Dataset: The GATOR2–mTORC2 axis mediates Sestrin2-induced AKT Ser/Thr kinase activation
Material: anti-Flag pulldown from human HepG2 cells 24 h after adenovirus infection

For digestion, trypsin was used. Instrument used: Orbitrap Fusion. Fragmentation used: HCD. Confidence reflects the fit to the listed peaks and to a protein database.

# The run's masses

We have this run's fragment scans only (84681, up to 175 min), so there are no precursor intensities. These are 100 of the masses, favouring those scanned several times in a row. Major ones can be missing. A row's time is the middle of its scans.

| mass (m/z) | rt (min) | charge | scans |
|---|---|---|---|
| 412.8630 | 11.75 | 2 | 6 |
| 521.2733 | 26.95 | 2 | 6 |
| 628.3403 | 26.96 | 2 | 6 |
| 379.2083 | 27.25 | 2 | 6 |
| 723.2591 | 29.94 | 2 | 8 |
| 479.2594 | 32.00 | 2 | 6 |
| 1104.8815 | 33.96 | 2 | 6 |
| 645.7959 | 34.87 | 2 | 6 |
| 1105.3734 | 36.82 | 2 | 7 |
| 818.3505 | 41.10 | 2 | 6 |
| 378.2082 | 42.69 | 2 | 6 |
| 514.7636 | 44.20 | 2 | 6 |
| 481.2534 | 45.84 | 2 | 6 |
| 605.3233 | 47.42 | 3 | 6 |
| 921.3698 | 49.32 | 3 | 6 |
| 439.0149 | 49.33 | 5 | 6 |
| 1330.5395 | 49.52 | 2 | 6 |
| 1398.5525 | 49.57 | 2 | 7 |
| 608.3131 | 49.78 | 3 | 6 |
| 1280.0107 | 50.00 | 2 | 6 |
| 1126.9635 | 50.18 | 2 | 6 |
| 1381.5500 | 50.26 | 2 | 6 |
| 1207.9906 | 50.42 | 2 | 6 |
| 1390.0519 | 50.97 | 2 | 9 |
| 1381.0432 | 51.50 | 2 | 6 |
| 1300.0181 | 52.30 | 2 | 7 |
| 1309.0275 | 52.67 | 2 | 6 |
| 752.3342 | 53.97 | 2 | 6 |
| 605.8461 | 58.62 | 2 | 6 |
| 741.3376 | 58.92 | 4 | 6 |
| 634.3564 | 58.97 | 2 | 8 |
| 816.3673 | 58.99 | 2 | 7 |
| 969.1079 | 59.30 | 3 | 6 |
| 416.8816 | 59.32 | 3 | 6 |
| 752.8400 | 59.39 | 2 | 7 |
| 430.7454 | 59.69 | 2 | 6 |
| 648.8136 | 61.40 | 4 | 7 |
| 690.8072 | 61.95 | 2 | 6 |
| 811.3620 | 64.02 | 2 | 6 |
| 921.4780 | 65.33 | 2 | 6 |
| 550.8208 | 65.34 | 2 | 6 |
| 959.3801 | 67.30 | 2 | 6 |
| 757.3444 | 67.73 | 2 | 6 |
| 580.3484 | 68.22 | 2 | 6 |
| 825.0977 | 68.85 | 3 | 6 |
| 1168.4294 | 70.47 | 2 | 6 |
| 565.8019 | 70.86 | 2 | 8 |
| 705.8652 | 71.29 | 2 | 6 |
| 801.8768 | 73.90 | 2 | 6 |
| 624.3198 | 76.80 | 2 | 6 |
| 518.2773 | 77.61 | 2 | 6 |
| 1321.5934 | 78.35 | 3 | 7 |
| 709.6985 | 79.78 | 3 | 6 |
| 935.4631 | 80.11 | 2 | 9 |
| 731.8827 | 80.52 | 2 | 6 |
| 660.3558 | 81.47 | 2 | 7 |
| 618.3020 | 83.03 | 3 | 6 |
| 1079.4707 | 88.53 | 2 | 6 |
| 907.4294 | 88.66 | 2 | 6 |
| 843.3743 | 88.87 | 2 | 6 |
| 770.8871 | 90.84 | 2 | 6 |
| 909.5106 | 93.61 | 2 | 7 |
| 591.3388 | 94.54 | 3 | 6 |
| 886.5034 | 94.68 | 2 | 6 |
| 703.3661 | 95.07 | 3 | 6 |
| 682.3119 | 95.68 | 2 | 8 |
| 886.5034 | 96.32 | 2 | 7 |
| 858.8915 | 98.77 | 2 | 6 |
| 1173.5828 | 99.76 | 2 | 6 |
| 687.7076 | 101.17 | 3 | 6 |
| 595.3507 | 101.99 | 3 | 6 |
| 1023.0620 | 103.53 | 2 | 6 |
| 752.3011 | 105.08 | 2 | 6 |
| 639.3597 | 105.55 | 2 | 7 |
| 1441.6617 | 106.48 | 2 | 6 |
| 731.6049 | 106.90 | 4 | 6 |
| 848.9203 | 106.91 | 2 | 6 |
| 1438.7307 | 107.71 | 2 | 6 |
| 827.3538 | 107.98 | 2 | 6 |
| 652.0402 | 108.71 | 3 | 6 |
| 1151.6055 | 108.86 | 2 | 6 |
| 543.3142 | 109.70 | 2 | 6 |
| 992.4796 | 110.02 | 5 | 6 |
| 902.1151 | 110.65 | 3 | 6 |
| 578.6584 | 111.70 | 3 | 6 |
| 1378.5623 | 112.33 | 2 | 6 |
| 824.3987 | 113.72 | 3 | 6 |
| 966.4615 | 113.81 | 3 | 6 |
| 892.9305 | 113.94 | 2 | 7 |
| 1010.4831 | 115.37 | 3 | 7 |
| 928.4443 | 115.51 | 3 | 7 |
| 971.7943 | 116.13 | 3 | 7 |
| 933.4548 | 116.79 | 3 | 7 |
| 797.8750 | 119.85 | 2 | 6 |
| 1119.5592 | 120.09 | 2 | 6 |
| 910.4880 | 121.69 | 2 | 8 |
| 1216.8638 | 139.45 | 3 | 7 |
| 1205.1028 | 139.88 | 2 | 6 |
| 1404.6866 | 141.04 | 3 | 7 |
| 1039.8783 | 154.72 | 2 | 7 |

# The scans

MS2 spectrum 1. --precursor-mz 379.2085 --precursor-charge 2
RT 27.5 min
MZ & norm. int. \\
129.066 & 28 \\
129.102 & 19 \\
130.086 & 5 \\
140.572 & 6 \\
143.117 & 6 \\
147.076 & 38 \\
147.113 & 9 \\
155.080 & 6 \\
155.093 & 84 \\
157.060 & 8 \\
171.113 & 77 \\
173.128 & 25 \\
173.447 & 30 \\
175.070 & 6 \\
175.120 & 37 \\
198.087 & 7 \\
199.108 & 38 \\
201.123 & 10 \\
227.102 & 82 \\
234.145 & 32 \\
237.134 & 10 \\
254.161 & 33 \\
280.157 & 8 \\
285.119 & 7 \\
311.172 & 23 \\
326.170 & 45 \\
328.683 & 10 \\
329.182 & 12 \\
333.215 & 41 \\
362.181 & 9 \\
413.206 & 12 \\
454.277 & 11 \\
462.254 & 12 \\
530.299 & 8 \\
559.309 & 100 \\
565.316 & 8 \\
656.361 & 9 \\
Match: TPPEVSK [0.99]
From: Splicing factor 3B subunit 3 (SF3B3, Q15393)
Marked peaks: 147.11 y1, 234.15 y2, 333.22 y3, 462.25 y4, 559.31 y5, 280.16 y5 2+, 656.36 y6, 328.68 y6 2+, 199.11 b2, 129.10 y1-H2O, 130.09 y1-NH3, 171.11 a2, 326.17 int(PEV), 413.21 int(PEVS)

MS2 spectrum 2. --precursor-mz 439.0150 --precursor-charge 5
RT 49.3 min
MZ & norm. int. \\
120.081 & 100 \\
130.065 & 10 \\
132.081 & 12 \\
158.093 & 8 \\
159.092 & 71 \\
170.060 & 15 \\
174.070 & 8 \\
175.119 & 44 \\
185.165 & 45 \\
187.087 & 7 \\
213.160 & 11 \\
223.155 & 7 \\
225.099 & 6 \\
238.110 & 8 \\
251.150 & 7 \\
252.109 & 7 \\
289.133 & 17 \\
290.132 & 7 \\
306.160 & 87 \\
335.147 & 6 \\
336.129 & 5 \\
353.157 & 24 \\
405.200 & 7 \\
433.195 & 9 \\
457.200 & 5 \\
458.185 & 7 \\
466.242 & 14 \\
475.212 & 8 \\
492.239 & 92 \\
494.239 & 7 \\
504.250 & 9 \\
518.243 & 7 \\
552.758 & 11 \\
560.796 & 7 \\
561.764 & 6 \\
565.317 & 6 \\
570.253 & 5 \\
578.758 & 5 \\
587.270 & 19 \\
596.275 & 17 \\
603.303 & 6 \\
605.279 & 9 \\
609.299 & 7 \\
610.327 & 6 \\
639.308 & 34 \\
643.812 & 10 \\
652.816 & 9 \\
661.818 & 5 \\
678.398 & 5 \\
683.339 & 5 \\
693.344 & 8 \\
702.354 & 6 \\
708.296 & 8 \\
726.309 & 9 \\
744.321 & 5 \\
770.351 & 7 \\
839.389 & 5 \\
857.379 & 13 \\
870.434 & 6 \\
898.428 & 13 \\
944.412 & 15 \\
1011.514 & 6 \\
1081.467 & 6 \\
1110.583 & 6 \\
Match: VLTNHIHTGHHSSMFWMR [0.99]
From: Protein arginine N-methyltransferase 5 (PRMT5, O14744)
Marked peaks: 175.12 y1, 306.16 y2, 492.24 y3, 639.31 y4, 770.35 y5, 857.38 y6, 944.41 y7, 1081.47 y8, 213.16 b2, 678.40 b6, 1110.58 b10, 158.09 y1-NH3, 289.13 y2-NH3, 475.21 y3-NH3, 238.11 y3-NH3 2+, 702.35 b13-H2O 2+, 185.17 a2, 223.16 int(HI-CO), 225.10 int(HS), 251.15 int(HI), 252.11 int(NH), 335.15 int(TNH-H2O), 353.16 int(TNH), 433.20 int(HTGH), 466.24 int(LTNH), 120.08 immonium F, 159.09 immonium W

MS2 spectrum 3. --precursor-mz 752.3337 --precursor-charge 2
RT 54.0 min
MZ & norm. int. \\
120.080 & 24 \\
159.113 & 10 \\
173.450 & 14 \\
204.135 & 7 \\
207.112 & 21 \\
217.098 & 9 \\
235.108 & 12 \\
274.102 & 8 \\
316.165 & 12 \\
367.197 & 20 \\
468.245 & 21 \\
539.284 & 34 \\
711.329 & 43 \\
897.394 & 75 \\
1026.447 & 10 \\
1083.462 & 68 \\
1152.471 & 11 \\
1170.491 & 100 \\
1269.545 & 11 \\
Match: FSVSGEGEGDATYGK [0.99]
From: Green fluorescent protein (GFP, P42212, Aequorea victoria)
Marked peaks: 204.14 y2, 367.20 y3, 468.25 y4, 539.28 y5, 711.33 y7, 897.39 y9, 1026.45 y10, 1083.46 y11, 1170.49 y12, 1269.55 y13, 235.11 b2, 1152.47 y12-H2O, 217.10 b2-H2O, 316.17 b3-H2O, 207.11 a2, 274.10 int(SGE), 120.08 immonium F

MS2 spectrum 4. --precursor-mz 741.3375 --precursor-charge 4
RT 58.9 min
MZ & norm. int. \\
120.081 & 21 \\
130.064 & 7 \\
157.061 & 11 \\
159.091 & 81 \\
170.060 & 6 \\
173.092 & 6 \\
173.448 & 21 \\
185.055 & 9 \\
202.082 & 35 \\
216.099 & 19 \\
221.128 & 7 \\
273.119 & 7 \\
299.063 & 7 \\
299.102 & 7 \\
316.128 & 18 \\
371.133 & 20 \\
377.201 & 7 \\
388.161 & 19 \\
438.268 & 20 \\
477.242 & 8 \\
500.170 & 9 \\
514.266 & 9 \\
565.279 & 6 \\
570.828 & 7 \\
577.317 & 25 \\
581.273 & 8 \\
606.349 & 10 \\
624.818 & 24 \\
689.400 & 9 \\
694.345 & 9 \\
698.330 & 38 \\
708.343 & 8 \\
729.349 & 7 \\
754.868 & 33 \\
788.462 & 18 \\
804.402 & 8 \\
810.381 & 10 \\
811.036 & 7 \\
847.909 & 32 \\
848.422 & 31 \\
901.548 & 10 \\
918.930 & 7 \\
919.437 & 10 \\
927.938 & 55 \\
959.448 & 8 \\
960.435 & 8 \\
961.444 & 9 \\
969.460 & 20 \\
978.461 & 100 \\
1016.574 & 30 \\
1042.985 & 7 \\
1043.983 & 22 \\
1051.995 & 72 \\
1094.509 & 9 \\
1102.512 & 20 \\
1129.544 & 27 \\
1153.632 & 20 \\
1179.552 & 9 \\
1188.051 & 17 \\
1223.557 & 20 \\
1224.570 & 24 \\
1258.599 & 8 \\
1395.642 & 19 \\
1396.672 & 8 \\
Match: SNWEAGNTFTC[+57.0215]SVLHEGLHNH[+57.0215]HTEK [0.75]; or SNWEAGNTFTC[+57.0215]SVLHEGLHNHH[+57.0215]TEK [0.10]; or SNWEAGNTFTC[+57.0215]SVLHEGLH[+57.0215]NHHTEK [0.05]
The doubt is over which residue is modified.
Marked peaks (best match): 377.20 y3, 514.27 y4, 708.34 y5, 959.45 y7, 1129.54 y9, 565.28 y9 2+, 1258.60 y10, 1395.64 y11, 698.33 y11 2+, 754.87 y12 2+, 804.40 y13 2+, 847.91 y14 2+, 927.94 y15 2+, 978.46 y16 2+, 1052.00 y17 2+, 1102.51 y18 2+, 1188.05 y20 2+, 1223.56 y21 2+, 202.08 b2, 388.16 b3, 918.93 y15-H2O 2+, 919.44 y15-NH3 2+, 969.46 y16-H2O 2+, 1042.99 y17-H2O 2+, 1179.55 y20-NH3 2+, 185.06 b2-NH3, 371.13 b3-NH3, 500.17 b4-NH3, 216.10 int(NT), 273.12 int(GNT), 316.13 int(WE), 120.08 immonium F, 159.09 immonium W

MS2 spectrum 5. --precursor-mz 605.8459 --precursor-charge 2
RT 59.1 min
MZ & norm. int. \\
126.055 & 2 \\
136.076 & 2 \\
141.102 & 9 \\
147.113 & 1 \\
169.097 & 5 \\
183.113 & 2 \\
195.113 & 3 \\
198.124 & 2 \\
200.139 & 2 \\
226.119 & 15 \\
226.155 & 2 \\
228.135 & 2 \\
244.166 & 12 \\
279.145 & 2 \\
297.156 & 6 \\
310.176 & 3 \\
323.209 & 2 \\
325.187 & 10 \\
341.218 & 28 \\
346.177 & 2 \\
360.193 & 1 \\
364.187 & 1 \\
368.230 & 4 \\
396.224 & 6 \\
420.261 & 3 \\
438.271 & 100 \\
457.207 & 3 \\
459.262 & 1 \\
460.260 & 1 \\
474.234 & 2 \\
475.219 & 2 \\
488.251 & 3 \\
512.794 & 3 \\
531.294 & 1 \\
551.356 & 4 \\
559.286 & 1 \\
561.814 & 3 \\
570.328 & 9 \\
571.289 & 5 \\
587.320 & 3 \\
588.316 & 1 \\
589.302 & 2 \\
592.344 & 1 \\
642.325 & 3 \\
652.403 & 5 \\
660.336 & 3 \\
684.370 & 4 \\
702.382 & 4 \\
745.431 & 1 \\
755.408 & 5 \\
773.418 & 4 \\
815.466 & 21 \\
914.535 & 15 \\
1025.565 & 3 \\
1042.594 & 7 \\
Match: APQVYTIPPPK [0.99]
Marked peaks: 147.11 y1, 244.17 y2, 341.22 y3, 438.27 y4, 551.36 y5, 652.40 y6, 815.47 y7, 914.54 y8, 1042.59 y9, 570.33 y10 2+, 169.10 b2, 297.16 b3, 396.22 b4, 559.29 b5, 660.34 b6, 773.42 b7, 226.16 y2-H2O, 323.21 y3-H2O, 420.26 y4-H2O, 1025.57 y9-NH3, 512.79 y9-H2O 2+, 561.81 y10-NH3 2+, 279.15 b3-H2O, 642.33 b6-H2O, 755.41 b7-H2O, 141.10 a2, 368.23 a4, 531.29 a5, 195.11 int(PP), 198.12 int(PQ-CO), 200.14 int(QV-CO), 226.12 int(PQ), 228.14 int(QV), 325.19 int(PQV), 346.18 int(VYT-H2O), 364.19 int(VYT), 488.25 int(PQVY), 589.30 int(PQVYT), 702.38 int(PQVYTI), 136.08 immonium Y

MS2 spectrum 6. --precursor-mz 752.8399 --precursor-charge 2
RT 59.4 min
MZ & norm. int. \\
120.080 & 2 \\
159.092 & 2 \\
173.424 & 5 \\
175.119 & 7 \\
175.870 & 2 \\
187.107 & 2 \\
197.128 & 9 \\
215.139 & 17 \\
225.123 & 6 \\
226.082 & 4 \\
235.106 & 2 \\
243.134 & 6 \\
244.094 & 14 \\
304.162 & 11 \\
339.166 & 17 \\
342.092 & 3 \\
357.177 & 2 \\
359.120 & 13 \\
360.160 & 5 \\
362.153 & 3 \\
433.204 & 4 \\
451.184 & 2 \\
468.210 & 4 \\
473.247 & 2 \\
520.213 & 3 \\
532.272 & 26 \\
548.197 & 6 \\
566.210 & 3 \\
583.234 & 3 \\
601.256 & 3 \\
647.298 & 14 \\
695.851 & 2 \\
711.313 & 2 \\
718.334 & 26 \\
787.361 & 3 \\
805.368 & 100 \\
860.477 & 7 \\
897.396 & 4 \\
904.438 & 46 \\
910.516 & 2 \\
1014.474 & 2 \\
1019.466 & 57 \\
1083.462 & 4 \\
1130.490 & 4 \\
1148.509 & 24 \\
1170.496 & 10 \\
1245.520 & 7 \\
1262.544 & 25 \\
Match: ELNEDVSADVEER [0.99]
From: Gem-associated protein 5 (GEMIN5, Q8TEQ6)
Marked peaks: 175.12 y1, 304.16 y2, 433.20 y3, 532.27 y4, 647.30 y5, 718.33 y6, 805.37 y7, 904.44 y8, 1019.47 y9, 1148.51 y10, 1262.54 y11, 243.13 b2, 357.18 b3, 1130.49 y10-H2O, 1245.52 y11-NH3, 225.12 b2-H2O, 339.17 b3-H2O, 468.21 b4-H2O, 583.23 b5-H2O, 215.14 a2, 187.11 int(VS), 226.08 int(NE-H2O), 244.09 int(NE), 359.12 int(NED)

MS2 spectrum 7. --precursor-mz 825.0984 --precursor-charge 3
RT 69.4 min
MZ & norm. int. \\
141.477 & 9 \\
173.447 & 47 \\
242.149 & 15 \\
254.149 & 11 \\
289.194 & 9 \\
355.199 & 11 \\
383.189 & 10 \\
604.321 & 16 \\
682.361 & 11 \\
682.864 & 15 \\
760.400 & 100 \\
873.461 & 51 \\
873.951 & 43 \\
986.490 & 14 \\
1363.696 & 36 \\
Match: ASLQSQLPEGVPQHQLPPQYQK [0.60]
From: TGF-beta-activated kinase 1 and MAP3K7-binding protein 1 (TAB1, Q15750), if the peptide is right
Marked peaks: 760.40 y6, 1363.70 y11, 682.36 y11 2+, 873.46 y15 2+, 254.15 b3-H2O, 383.19 b4-NH3, 242.15 int(LQ), 604.32 int(PQHQL), 682.86 y11 2+ isotope

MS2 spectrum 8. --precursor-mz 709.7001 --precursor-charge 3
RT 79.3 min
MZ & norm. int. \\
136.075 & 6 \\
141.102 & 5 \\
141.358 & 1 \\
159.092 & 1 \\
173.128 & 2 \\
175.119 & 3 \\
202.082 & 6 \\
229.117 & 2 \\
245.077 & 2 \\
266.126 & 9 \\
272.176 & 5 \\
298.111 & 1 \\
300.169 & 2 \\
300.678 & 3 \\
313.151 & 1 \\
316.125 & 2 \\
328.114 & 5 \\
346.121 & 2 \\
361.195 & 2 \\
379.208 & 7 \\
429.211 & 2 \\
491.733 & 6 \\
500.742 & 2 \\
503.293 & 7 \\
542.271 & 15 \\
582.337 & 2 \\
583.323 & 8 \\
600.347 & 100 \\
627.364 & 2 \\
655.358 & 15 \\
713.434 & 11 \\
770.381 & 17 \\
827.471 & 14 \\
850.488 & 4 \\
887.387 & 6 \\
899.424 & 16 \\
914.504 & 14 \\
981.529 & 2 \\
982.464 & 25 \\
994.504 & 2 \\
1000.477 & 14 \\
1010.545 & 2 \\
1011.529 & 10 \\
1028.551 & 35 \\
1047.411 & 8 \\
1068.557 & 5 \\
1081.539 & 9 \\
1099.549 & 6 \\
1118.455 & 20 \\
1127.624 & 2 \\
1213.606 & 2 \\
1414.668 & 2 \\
Match: HQLYIDETVNSNIPTNLR [0.99]
From: Fibrinogen beta chain (FGB, P02675)
Marked peaks: 175.12 y1, 503.29 y4, 600.35 y5, 300.68 y5 2+, 713.43 y6, 827.47 y7, 914.50 y8, 1028.55 y9, 1127.62 y10, 266.13 b2, 379.21 b3, 542.27 b4, 655.36 b5, 770.38 b6, 899.42 b7, 1000.48 b8, 500.74 b8 2+, 1099.55 b9, 1213.61 b10, 1414.67 b12, 582.34 y5-H2O, 583.32 y5-NH3, 1010.55 y9-H2O, 1011.53 y9-NH3, 361.20 b3-H2O, 982.46 b8-H2O, 491.73 b8-H2O 2+, 1081.54 b9-H2O, 627.36 a5, 202.08 int(NS), 229.12 int(ID), 245.08 int(DE), 313.15 int(PTN), 316.13 int(NSN), 429.21 int(NSNI), 136.08 immonium Y

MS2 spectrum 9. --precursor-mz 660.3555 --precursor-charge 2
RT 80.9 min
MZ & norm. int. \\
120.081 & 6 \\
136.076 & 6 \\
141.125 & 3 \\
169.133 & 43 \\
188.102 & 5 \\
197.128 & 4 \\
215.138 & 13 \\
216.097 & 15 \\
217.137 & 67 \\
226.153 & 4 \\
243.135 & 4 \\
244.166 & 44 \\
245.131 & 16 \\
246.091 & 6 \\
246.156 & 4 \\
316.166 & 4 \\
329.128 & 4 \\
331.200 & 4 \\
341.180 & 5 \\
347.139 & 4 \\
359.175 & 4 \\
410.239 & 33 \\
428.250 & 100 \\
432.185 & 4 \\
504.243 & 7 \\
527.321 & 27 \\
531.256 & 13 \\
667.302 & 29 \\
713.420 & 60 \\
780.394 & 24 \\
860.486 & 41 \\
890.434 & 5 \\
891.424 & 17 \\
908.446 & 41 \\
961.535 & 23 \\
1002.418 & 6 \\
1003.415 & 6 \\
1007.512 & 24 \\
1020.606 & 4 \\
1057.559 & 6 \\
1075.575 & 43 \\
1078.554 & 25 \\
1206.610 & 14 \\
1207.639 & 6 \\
Match: IMNTFSVVPSPK [0.99]
From: Tubulin beta-4B chain (TUBB4B, P68371) (or a close relative)
Marked peaks: 244.17 y2, 331.20 y3, 428.25 y4, 527.32 y5, 713.42 y7, 860.49 y8, 961.54 y9, 1075.58 y10, 1206.61 y11, 245.13 b2, 359.18 b3, 226.15 y2-H2O, 410.24 y4-H2O, 1057.56 y10-H2O, 217.14 a2, 169.13 int(VP-CO), 188.10 int(NT-CO), 197.13 int(VP), 216.10 int(NT), 246.09 int(MN), 329.13 int(MNT-H2O), 347.14 int(MNT), 120.08 immonium F
Probably mixed in: ELAVQIYEEAR/2 at m/z 660.84, with 243.14 b2, 246.16 y2, 504.24 y4, 667.30 y5, 908.45 y7, 1007.51 y8, 1078.55 y9

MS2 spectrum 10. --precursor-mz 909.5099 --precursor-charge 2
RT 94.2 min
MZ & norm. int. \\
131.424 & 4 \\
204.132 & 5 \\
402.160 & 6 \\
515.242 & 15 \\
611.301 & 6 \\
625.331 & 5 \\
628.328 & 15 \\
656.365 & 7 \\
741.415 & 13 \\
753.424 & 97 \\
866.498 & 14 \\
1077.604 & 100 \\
Match: ILSAENIPNLPPGGGLAGK [0.90]
From: Protein phosphatase 1B (PPM1B, O75688)
Marked peaks: 204.13 y2, 656.37 y8, 753.42 y9, 866.50 y10, 1077.60 y12, 628.33 b6, 741.42 b7, 611.30 b6-NH3, 402.16 int(SAEN)

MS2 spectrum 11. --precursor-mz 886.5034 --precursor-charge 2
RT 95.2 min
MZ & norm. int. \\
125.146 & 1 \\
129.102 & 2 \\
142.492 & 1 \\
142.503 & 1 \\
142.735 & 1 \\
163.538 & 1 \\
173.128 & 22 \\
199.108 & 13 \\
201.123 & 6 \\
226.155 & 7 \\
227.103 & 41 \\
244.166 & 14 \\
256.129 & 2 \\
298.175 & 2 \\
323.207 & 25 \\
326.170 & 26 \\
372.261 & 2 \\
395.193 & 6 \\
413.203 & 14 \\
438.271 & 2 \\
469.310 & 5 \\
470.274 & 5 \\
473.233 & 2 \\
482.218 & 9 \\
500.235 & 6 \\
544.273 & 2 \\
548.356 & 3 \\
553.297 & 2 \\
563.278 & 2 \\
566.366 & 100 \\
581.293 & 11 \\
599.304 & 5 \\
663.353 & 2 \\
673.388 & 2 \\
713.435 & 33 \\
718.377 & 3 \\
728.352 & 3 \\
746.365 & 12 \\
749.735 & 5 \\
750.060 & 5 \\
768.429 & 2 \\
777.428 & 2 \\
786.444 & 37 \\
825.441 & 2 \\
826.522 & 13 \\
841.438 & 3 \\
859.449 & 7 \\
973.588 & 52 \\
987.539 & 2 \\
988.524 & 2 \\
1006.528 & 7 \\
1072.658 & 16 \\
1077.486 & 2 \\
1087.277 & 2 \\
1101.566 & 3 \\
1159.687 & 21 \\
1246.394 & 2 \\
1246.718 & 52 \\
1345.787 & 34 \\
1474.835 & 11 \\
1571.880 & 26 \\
Match: TVPEVSSVFIFPPKPK [0.99]
Marked peaks: 244.17 y2, 372.26 y3, 469.31 y4, 566.37 y5, 713.44 y6, 826.52 y7, 973.59 y8, 1072.66 y9, 1159.69 y10, 1246.72 y11, 1345.79 y12, 1474.84 y13, 1571.88 y14, 786.44 y14 2+, 201.12 b2, 298.18 b3, 129.10 y1-H2O, 226.16 y2-H2O, 173.13 a2, 199.11 int(PE-CO), 227.10 int(PE), 323.21 int(PPK), 326.17 int(VPE), 413.20 int(PEVS), 470.27 int(FPPK), 500.24 int(PEVSS), 599.30 int(PEVSSV)

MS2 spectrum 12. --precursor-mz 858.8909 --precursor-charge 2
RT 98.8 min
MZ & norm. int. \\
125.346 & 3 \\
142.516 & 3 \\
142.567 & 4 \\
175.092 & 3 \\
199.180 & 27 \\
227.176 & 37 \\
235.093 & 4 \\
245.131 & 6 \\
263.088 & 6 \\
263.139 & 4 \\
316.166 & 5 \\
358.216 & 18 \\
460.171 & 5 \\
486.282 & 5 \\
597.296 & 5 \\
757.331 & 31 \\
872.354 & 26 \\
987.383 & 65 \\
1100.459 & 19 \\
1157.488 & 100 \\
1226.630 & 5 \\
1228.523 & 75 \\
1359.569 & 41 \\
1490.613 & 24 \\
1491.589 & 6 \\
Match: LLMMAGIDDC[+57.0215]YTSAR [0.99]
From: Small ribosomal subunit protein uS5 (RPS2, P15880)
Marked peaks: 597.30 y5, 757.33 y6, 872.35 y7, 987.38 y8, 1100.46 y9, 1157.49 y10, 1228.52 y11, 1359.57 y12, 1490.61 y13, 227.18 b2, 358.22 b3, 316.17 y3-NH3, 199.18 a2, 235.09 int(MM-CO), 245.13 int(LM), 263.09 int(MM)

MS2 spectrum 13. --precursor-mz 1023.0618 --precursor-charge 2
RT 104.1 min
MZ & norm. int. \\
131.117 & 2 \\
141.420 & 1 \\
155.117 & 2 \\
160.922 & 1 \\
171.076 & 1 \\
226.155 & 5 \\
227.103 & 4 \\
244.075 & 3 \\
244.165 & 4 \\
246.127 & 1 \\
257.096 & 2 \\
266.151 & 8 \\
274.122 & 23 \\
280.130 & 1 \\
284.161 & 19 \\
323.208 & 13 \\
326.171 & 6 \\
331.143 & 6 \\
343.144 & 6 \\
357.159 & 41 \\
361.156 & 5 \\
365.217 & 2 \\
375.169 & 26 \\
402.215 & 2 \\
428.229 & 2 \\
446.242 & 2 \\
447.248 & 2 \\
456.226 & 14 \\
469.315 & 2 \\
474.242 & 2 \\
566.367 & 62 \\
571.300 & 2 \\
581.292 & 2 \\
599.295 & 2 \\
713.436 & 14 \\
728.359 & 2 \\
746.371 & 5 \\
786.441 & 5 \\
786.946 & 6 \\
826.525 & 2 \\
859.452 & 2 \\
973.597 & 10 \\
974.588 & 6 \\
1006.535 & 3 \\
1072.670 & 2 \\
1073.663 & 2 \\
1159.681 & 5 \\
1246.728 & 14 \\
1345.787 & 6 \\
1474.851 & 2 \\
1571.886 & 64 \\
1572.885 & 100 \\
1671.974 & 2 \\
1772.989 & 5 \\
Against scan 11, this peptide measures about 273.12 Da heavier. Recurring here: scan 11's y8, y9, y10, y11, y12, y13, y14 and y14 2+. Moved by the same mass: that scan's b2 to 474.24 (b4 here), b3 to 571.30 (b5 here).
Match: IC[+57.0215]TVPEVSSVFIFPPKPK [0.99]
Marked peaks: 244.17 y2, 469.32 y4, 566.37 y5, 713.44 y6, 826.53 y7, 973.60 y8, 1072.67 y9, 1159.68 y10, 1246.73 y11, 1345.79 y12, 1474.85 y13, 1571.89 y14, 786.44 y14 2+, 274.12 b2, 375.17 b3, 474.24 b4, 571.30 b5, 226.16 y2-H2O, 357.16 b3-H2O, 456.23 b4-H2O, 246.13 a2, 446.24 a4, 227.10 int(PE), 323.21 int(PPK), 326.17 int(VPE), 343.14 int(C[+57.0215]TV-H2O), 361.16 int(C[+57.0215]TV), 786.95 y14 2+ isotope, 1572.89 y14 isotope

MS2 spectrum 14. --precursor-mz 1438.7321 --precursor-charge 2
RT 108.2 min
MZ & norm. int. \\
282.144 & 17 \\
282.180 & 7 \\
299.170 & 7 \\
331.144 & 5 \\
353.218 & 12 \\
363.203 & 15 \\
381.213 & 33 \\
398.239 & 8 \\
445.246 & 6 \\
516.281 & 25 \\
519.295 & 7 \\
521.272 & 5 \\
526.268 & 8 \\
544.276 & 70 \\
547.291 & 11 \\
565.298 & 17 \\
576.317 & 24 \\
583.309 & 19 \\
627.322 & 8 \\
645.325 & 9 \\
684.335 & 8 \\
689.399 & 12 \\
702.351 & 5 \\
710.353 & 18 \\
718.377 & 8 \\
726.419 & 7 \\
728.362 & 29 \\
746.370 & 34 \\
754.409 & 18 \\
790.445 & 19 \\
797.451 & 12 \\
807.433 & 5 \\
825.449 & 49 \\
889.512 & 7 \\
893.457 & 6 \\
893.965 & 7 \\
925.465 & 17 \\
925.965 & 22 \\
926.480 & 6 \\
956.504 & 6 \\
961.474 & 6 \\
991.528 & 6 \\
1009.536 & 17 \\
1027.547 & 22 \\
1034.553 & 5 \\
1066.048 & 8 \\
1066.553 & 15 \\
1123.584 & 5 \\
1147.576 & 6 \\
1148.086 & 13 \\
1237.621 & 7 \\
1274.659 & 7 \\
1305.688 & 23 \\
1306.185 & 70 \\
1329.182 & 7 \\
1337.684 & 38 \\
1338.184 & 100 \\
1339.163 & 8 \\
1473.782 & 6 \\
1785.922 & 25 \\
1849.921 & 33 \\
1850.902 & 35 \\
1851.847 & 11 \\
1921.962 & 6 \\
Match: TTPPSVYPLAPGSAAQTNSM[+15.9949]VTLGC[+57.0215]LVK [0.90]
Marked peaks: 519.30 y4, 576.32 y5, 689.40 y6, 790.45 y7, 889.51 y8, 1123.58 y10, 1237.62 y11, 1849.92 y18, 925.47 y18 2+, 1066.05 y21 2+, 1147.58 y22 2+, 1337.68 y26 2+, 583.31 b6, 746.37 b7, 956.50 b9, 1027.55 b10, 1785.92 y18-CH4SO, 893.46 y18-CH4SO 2+, 1305.69 y26-CH4SO 2+, 1329.18 y26-NH3 2+, 282.14 b3-H2O, 565.30 b6-H2O, 728.36 b7-H2O, 1009.54 b10-H2O, 718.38 a7, 282.18 int(PLA), 331.14 int(LGC[+57.0215]), 381.21 int(PPSV), 445.25 int(YPLA), 544.28 int(PPSVY), 893.97 y18-CH4SO 2+ isotope, 925.97 y18 2+ isotope, 1066.55 y21 2+ isotope, 1148.09 y22 2+ isotope, 1338.18 y26 2+ isotope

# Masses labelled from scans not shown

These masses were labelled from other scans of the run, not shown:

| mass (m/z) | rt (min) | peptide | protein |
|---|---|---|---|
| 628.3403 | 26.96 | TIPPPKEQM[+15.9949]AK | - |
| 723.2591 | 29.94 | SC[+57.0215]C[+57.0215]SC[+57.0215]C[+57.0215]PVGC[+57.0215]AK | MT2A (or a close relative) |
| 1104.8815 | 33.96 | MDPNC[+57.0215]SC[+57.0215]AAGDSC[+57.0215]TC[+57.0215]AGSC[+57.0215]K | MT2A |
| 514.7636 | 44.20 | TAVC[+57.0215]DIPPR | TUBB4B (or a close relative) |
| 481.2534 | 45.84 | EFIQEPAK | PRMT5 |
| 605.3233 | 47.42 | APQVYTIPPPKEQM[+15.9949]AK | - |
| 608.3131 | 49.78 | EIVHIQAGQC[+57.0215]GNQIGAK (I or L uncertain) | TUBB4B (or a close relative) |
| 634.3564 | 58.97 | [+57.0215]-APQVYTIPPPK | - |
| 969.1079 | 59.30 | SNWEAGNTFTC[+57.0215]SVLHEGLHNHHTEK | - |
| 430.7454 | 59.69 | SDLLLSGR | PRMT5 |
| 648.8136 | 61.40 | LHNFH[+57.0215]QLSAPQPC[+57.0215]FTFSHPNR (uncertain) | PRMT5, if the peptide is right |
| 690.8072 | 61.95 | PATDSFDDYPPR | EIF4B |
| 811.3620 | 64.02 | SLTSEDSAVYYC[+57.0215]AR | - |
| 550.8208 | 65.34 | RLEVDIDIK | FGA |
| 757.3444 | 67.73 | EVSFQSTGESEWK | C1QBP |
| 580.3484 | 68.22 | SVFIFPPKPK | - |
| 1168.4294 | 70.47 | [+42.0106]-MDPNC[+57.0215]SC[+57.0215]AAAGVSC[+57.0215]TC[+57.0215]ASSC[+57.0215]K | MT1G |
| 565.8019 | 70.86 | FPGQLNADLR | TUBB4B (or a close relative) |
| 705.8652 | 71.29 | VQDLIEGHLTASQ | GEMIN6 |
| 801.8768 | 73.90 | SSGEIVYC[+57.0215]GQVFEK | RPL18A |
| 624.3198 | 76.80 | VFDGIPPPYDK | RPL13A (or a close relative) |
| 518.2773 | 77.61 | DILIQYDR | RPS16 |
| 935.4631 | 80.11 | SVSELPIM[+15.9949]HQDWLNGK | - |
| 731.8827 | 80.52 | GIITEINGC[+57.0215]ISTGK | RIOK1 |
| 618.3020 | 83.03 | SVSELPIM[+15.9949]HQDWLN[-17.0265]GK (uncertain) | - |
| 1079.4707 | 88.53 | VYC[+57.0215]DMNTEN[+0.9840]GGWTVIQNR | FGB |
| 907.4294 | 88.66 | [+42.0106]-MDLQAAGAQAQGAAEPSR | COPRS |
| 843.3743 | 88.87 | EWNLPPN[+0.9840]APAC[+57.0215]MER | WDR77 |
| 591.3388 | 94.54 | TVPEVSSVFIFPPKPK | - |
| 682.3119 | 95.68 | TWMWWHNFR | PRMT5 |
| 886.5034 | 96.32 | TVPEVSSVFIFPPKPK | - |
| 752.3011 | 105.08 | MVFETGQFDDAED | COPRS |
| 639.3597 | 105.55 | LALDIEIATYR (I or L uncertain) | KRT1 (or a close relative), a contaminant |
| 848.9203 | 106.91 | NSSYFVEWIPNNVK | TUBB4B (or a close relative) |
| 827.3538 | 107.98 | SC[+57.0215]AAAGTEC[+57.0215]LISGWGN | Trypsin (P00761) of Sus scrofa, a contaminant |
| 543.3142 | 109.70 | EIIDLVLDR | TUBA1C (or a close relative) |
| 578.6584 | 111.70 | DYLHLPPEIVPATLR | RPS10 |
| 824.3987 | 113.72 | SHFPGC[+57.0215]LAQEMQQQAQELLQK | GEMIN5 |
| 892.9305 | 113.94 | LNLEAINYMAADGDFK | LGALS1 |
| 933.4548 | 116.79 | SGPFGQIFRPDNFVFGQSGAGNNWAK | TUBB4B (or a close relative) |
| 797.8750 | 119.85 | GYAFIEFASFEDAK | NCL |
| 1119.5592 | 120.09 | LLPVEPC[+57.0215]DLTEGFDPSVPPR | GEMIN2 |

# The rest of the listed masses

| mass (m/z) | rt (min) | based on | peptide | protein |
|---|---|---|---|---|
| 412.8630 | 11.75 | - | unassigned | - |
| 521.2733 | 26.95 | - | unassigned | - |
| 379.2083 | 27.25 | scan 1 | TPPEVSK | SF3B3 |
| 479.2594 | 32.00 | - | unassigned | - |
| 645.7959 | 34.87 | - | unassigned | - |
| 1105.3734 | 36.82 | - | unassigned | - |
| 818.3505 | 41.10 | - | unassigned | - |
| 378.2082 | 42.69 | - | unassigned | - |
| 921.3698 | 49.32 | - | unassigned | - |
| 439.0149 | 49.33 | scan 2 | VLTNHIHTGHHSSMFWMR | PRMT5 |
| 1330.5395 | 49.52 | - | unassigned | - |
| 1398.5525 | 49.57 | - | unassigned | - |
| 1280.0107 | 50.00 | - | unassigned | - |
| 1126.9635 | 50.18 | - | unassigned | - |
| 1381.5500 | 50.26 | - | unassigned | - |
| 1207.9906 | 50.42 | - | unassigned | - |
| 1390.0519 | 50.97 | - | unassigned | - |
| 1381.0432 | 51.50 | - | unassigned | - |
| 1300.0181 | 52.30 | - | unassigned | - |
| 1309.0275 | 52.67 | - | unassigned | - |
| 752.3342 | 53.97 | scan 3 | FSVSGEGEGDATYGK | GFP |
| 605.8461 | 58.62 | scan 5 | APQVYTIPPPK | - |
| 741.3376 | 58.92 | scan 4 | SNWEAGNTFTC[+57.0215]SVLHEGLHNH[+57.0215]HTEK (site uncertain) | - |
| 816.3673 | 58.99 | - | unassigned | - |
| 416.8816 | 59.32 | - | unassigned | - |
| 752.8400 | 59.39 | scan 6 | ELNEDVSADVEER | GEMIN5 |
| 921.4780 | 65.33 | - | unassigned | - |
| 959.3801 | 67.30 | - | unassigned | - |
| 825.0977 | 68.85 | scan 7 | ASLQSQLPEGVPQHQLPPQYQK (uncertain) | TAB1, if the peptide is right |
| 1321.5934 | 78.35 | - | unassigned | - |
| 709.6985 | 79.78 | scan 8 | HQLYIDETVNSNIPTNLR | FGB |
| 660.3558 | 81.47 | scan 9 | IMNTFSVVPSPK | TUBB4B (or a close relative) |
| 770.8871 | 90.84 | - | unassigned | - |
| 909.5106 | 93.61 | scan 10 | ILSAENIPNLPPGGGLAGK | PPM1B |
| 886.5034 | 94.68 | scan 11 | TVPEVSSVFIFPPKPK | - |
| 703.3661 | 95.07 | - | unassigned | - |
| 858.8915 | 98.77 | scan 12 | LLMMAGIDDC[+57.0215]YTSAR | RPS2 |
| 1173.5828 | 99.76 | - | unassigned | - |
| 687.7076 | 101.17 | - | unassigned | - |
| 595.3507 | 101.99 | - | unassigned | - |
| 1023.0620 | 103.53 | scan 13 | IC[+57.0215]TVPEVSSVFIFPPKPK | - |
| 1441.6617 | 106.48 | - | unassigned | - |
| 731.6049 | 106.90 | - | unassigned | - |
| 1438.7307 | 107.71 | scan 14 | TTPPSVYPLAPGSAAQTNSM[+15.9949]VTLGC[+57.0215]LVK | - |
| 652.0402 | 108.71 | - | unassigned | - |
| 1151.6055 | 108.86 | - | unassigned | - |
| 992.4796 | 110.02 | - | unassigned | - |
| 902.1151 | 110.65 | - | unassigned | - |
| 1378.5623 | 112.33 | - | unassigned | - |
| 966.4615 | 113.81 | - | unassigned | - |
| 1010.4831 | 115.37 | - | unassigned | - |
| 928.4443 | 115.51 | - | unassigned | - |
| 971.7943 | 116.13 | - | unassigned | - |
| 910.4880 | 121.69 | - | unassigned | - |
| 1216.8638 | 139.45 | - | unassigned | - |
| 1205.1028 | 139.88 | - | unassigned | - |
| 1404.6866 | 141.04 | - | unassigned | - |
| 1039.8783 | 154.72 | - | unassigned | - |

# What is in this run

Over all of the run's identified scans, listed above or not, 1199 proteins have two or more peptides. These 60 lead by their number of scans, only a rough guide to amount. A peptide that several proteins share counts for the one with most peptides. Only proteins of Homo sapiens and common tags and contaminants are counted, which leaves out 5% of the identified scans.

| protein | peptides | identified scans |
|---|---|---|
| Protein arginine N-methyltransferase 5 (PRMT5, O14744) | 137 | 760 |
| Desmoplakin (DSP, P15924) | 202 | 467 |
| Spectrin alpha chain, non-erythrocytic 1 (SPTAN1, Q13813) | 147 | 342 |
| Tubulin alpha-1C chain (TUBA1C, Q9BQE3) | 63 | 319 |
| Spectrin beta chain, non-erythrocytic 1 (SPTBN1, Q01082) | 134 | 303 |
| Leucine-rich PPR motif-containing protein, mitochondrial (LRPPRC, P42704) | 107 | 288 |
| Methylosome protein WDR77 (WDR77, Q9BQA1) | 34 | 265 |
| Tubulin beta-4B chain (TUBB4B, P68371) | 53 | 242 |
| Gem-associated protein 4 (GEMIN4, P57678) | 80 | 225 |
| Gem-associated protein 5 (GEMIN5, Q8TEQ6) | 78 | 217 |
| Thrombospondin-1 (THBS1, P07996) | 62 | 215 |
| Eukaryotic translation initiation factor 4B (EIF4B, P23588) | 61 | 204 |
| Fibrinogen beta chain (FGB, P02675) | 50 | 202 |
| Fibrinogen alpha chain (FGA, P02671) | 50 | 187 |
| Prolow-density lipoprotein receptor-related protein 1 (LRP1, Q07954) | 92 | 181 |
| DNA-dependent protein kinase catalytic subunit (PRKDC, P78527) | 103 | 180 |
| Rho-associated protein kinase 1 (ROCK1, Q13464) | 81 | 173 |
| Fatty acid synthase (FASN, P49327) | 85 | 170 |
| Cytoskeleton-associated protein 5 (CKAP5, Q14008) | 81 | 165 |
| Splicing factor 3B subunit 1 (SF3B1, O75533) | 66 | 161 |
| Probable ATP-dependent RNA helicase DDX20 (DDX20, Q9UHI6) | 56 | 160 |
| Fibrinogen gamma chain (FGG, P02679) | 46 | 159 |
| Endoplasmic reticulum chaperone BiP (HSPA5, P11021) | 44 | 159 |
| Elongation factor 1-alpha 1 (EEF1A1, P68104) (or a close relative) | 39 | 149 |
| Eukaryotic translation initiation factor 4 gamma 1 (EIF4G1, Q04637) | 62 | 138 |
| Serine/threonine-protein kinase RIO1 (RIOK1, Q9BRS2) | 37 | 136 |
| Kinesin-like protein KIF11 (KIF11, P52732) | 63 | 133 |
| Filamin-A (FLNA, P21333) | 65 | 129 |
| RNA-binding protein 10 (RBM10, P98175) | 48 | 129 |
| Heat shock cognate 71 kDa protein (HSPA8, P11142) | 39 | 129 |
| Protein Daple (CCDC88C, Q9P219) | 67 | 127 |
| Bcl-2-associated transcription factor 1 (BCLAF1, Q9NYF8) | 52 | 127 |
| Serotransferrin (TF, P02787) | 45 | 125 |
| Polyadenylate-binding protein 1 (PABPC1, P11940) | 42 | 119 |
| Keratin, type II cytoskeletal 1 (KRT1, P04264), a common contaminant | 40 | 117 |
| Thyroid hormone receptor-associated protein 3 (THRAP3, Q9Y2W1) | 45 | 116 |
| Golgin subfamily A member 3 (GOLGA3, Q08378) | 50 | 115 |
| Eukaryotic translation initiation factor 3 subunit A (EIF3A, Q14152) | 53 | 108 |
| Nucleolin (NCL, P19338) | 44 | 108 |
| ATP-dependent RNA helicase DDX3X (DDX3X, O00571) | 40 | 107 |
| Trypsin (P00761, Sus scrofa), a common contaminant | 24 | 107 |
| Keratin, type I cytoskeletal 10 (KRT10, P13645), a common contaminant | 38 | 106 |
| Stalled ribosome sensor GCN1 (GCN1, Q92616) | 58 | 104 |
| ATP-dependent RNA helicase DHX15 (DHX15, O43143) | 39 | 104 |
| Heat shock 70 kDa protein 1A (HSPA1A, P0DMV8) | 37 | 104 |
| Elongation factor 2 (EEF2, P13639) | 45 | 103 |
| Methylosome subunit pICln (CLNS1A, P54105) | 14 | 103 |
| X-ray repair cross-complementing protein 6 (XRCC6, P12956) | 38 | 102 |
| Fibronectin (FN1, P02751) | 50 | 101 |
| Extracellular matrix organizing protein FRAS1 (FRAS1, Q86XX4) | 49 | 100 |
| Elongation factor 1-gamma (EEF1G, P26641) | 38 | 97 |
| F-box only protein 22 (FBXO22, Q8NEZ5) | 33 | 97 |
| Splicing factor 3B subunit 3 (SF3B3, Q15393) | 44 | 96 |
| Elongation factor Tu, mitochondrial (TUFM, P49411) | 36 | 93 |
| Keratin, type I cytoskeletal 9 (KRT9, P35527), a common contaminant | 33 | 92 |
| X-ray repair cross-complementing protein 5 (XRCC5, P13010) | 39 | 91 |
| Albumin (ALB, P02769, Bos taurus), a common contaminant | 36 | 91 |
| Apolipoprotein B-100 (APOB, P04114) | 51 | 88 |
| Heterogeneous nuclear ribonucleoprotein M (HNRNPM, P52272) | 42 | 88 |
| Complement C3 (C3, P01024) | 47 | 87 |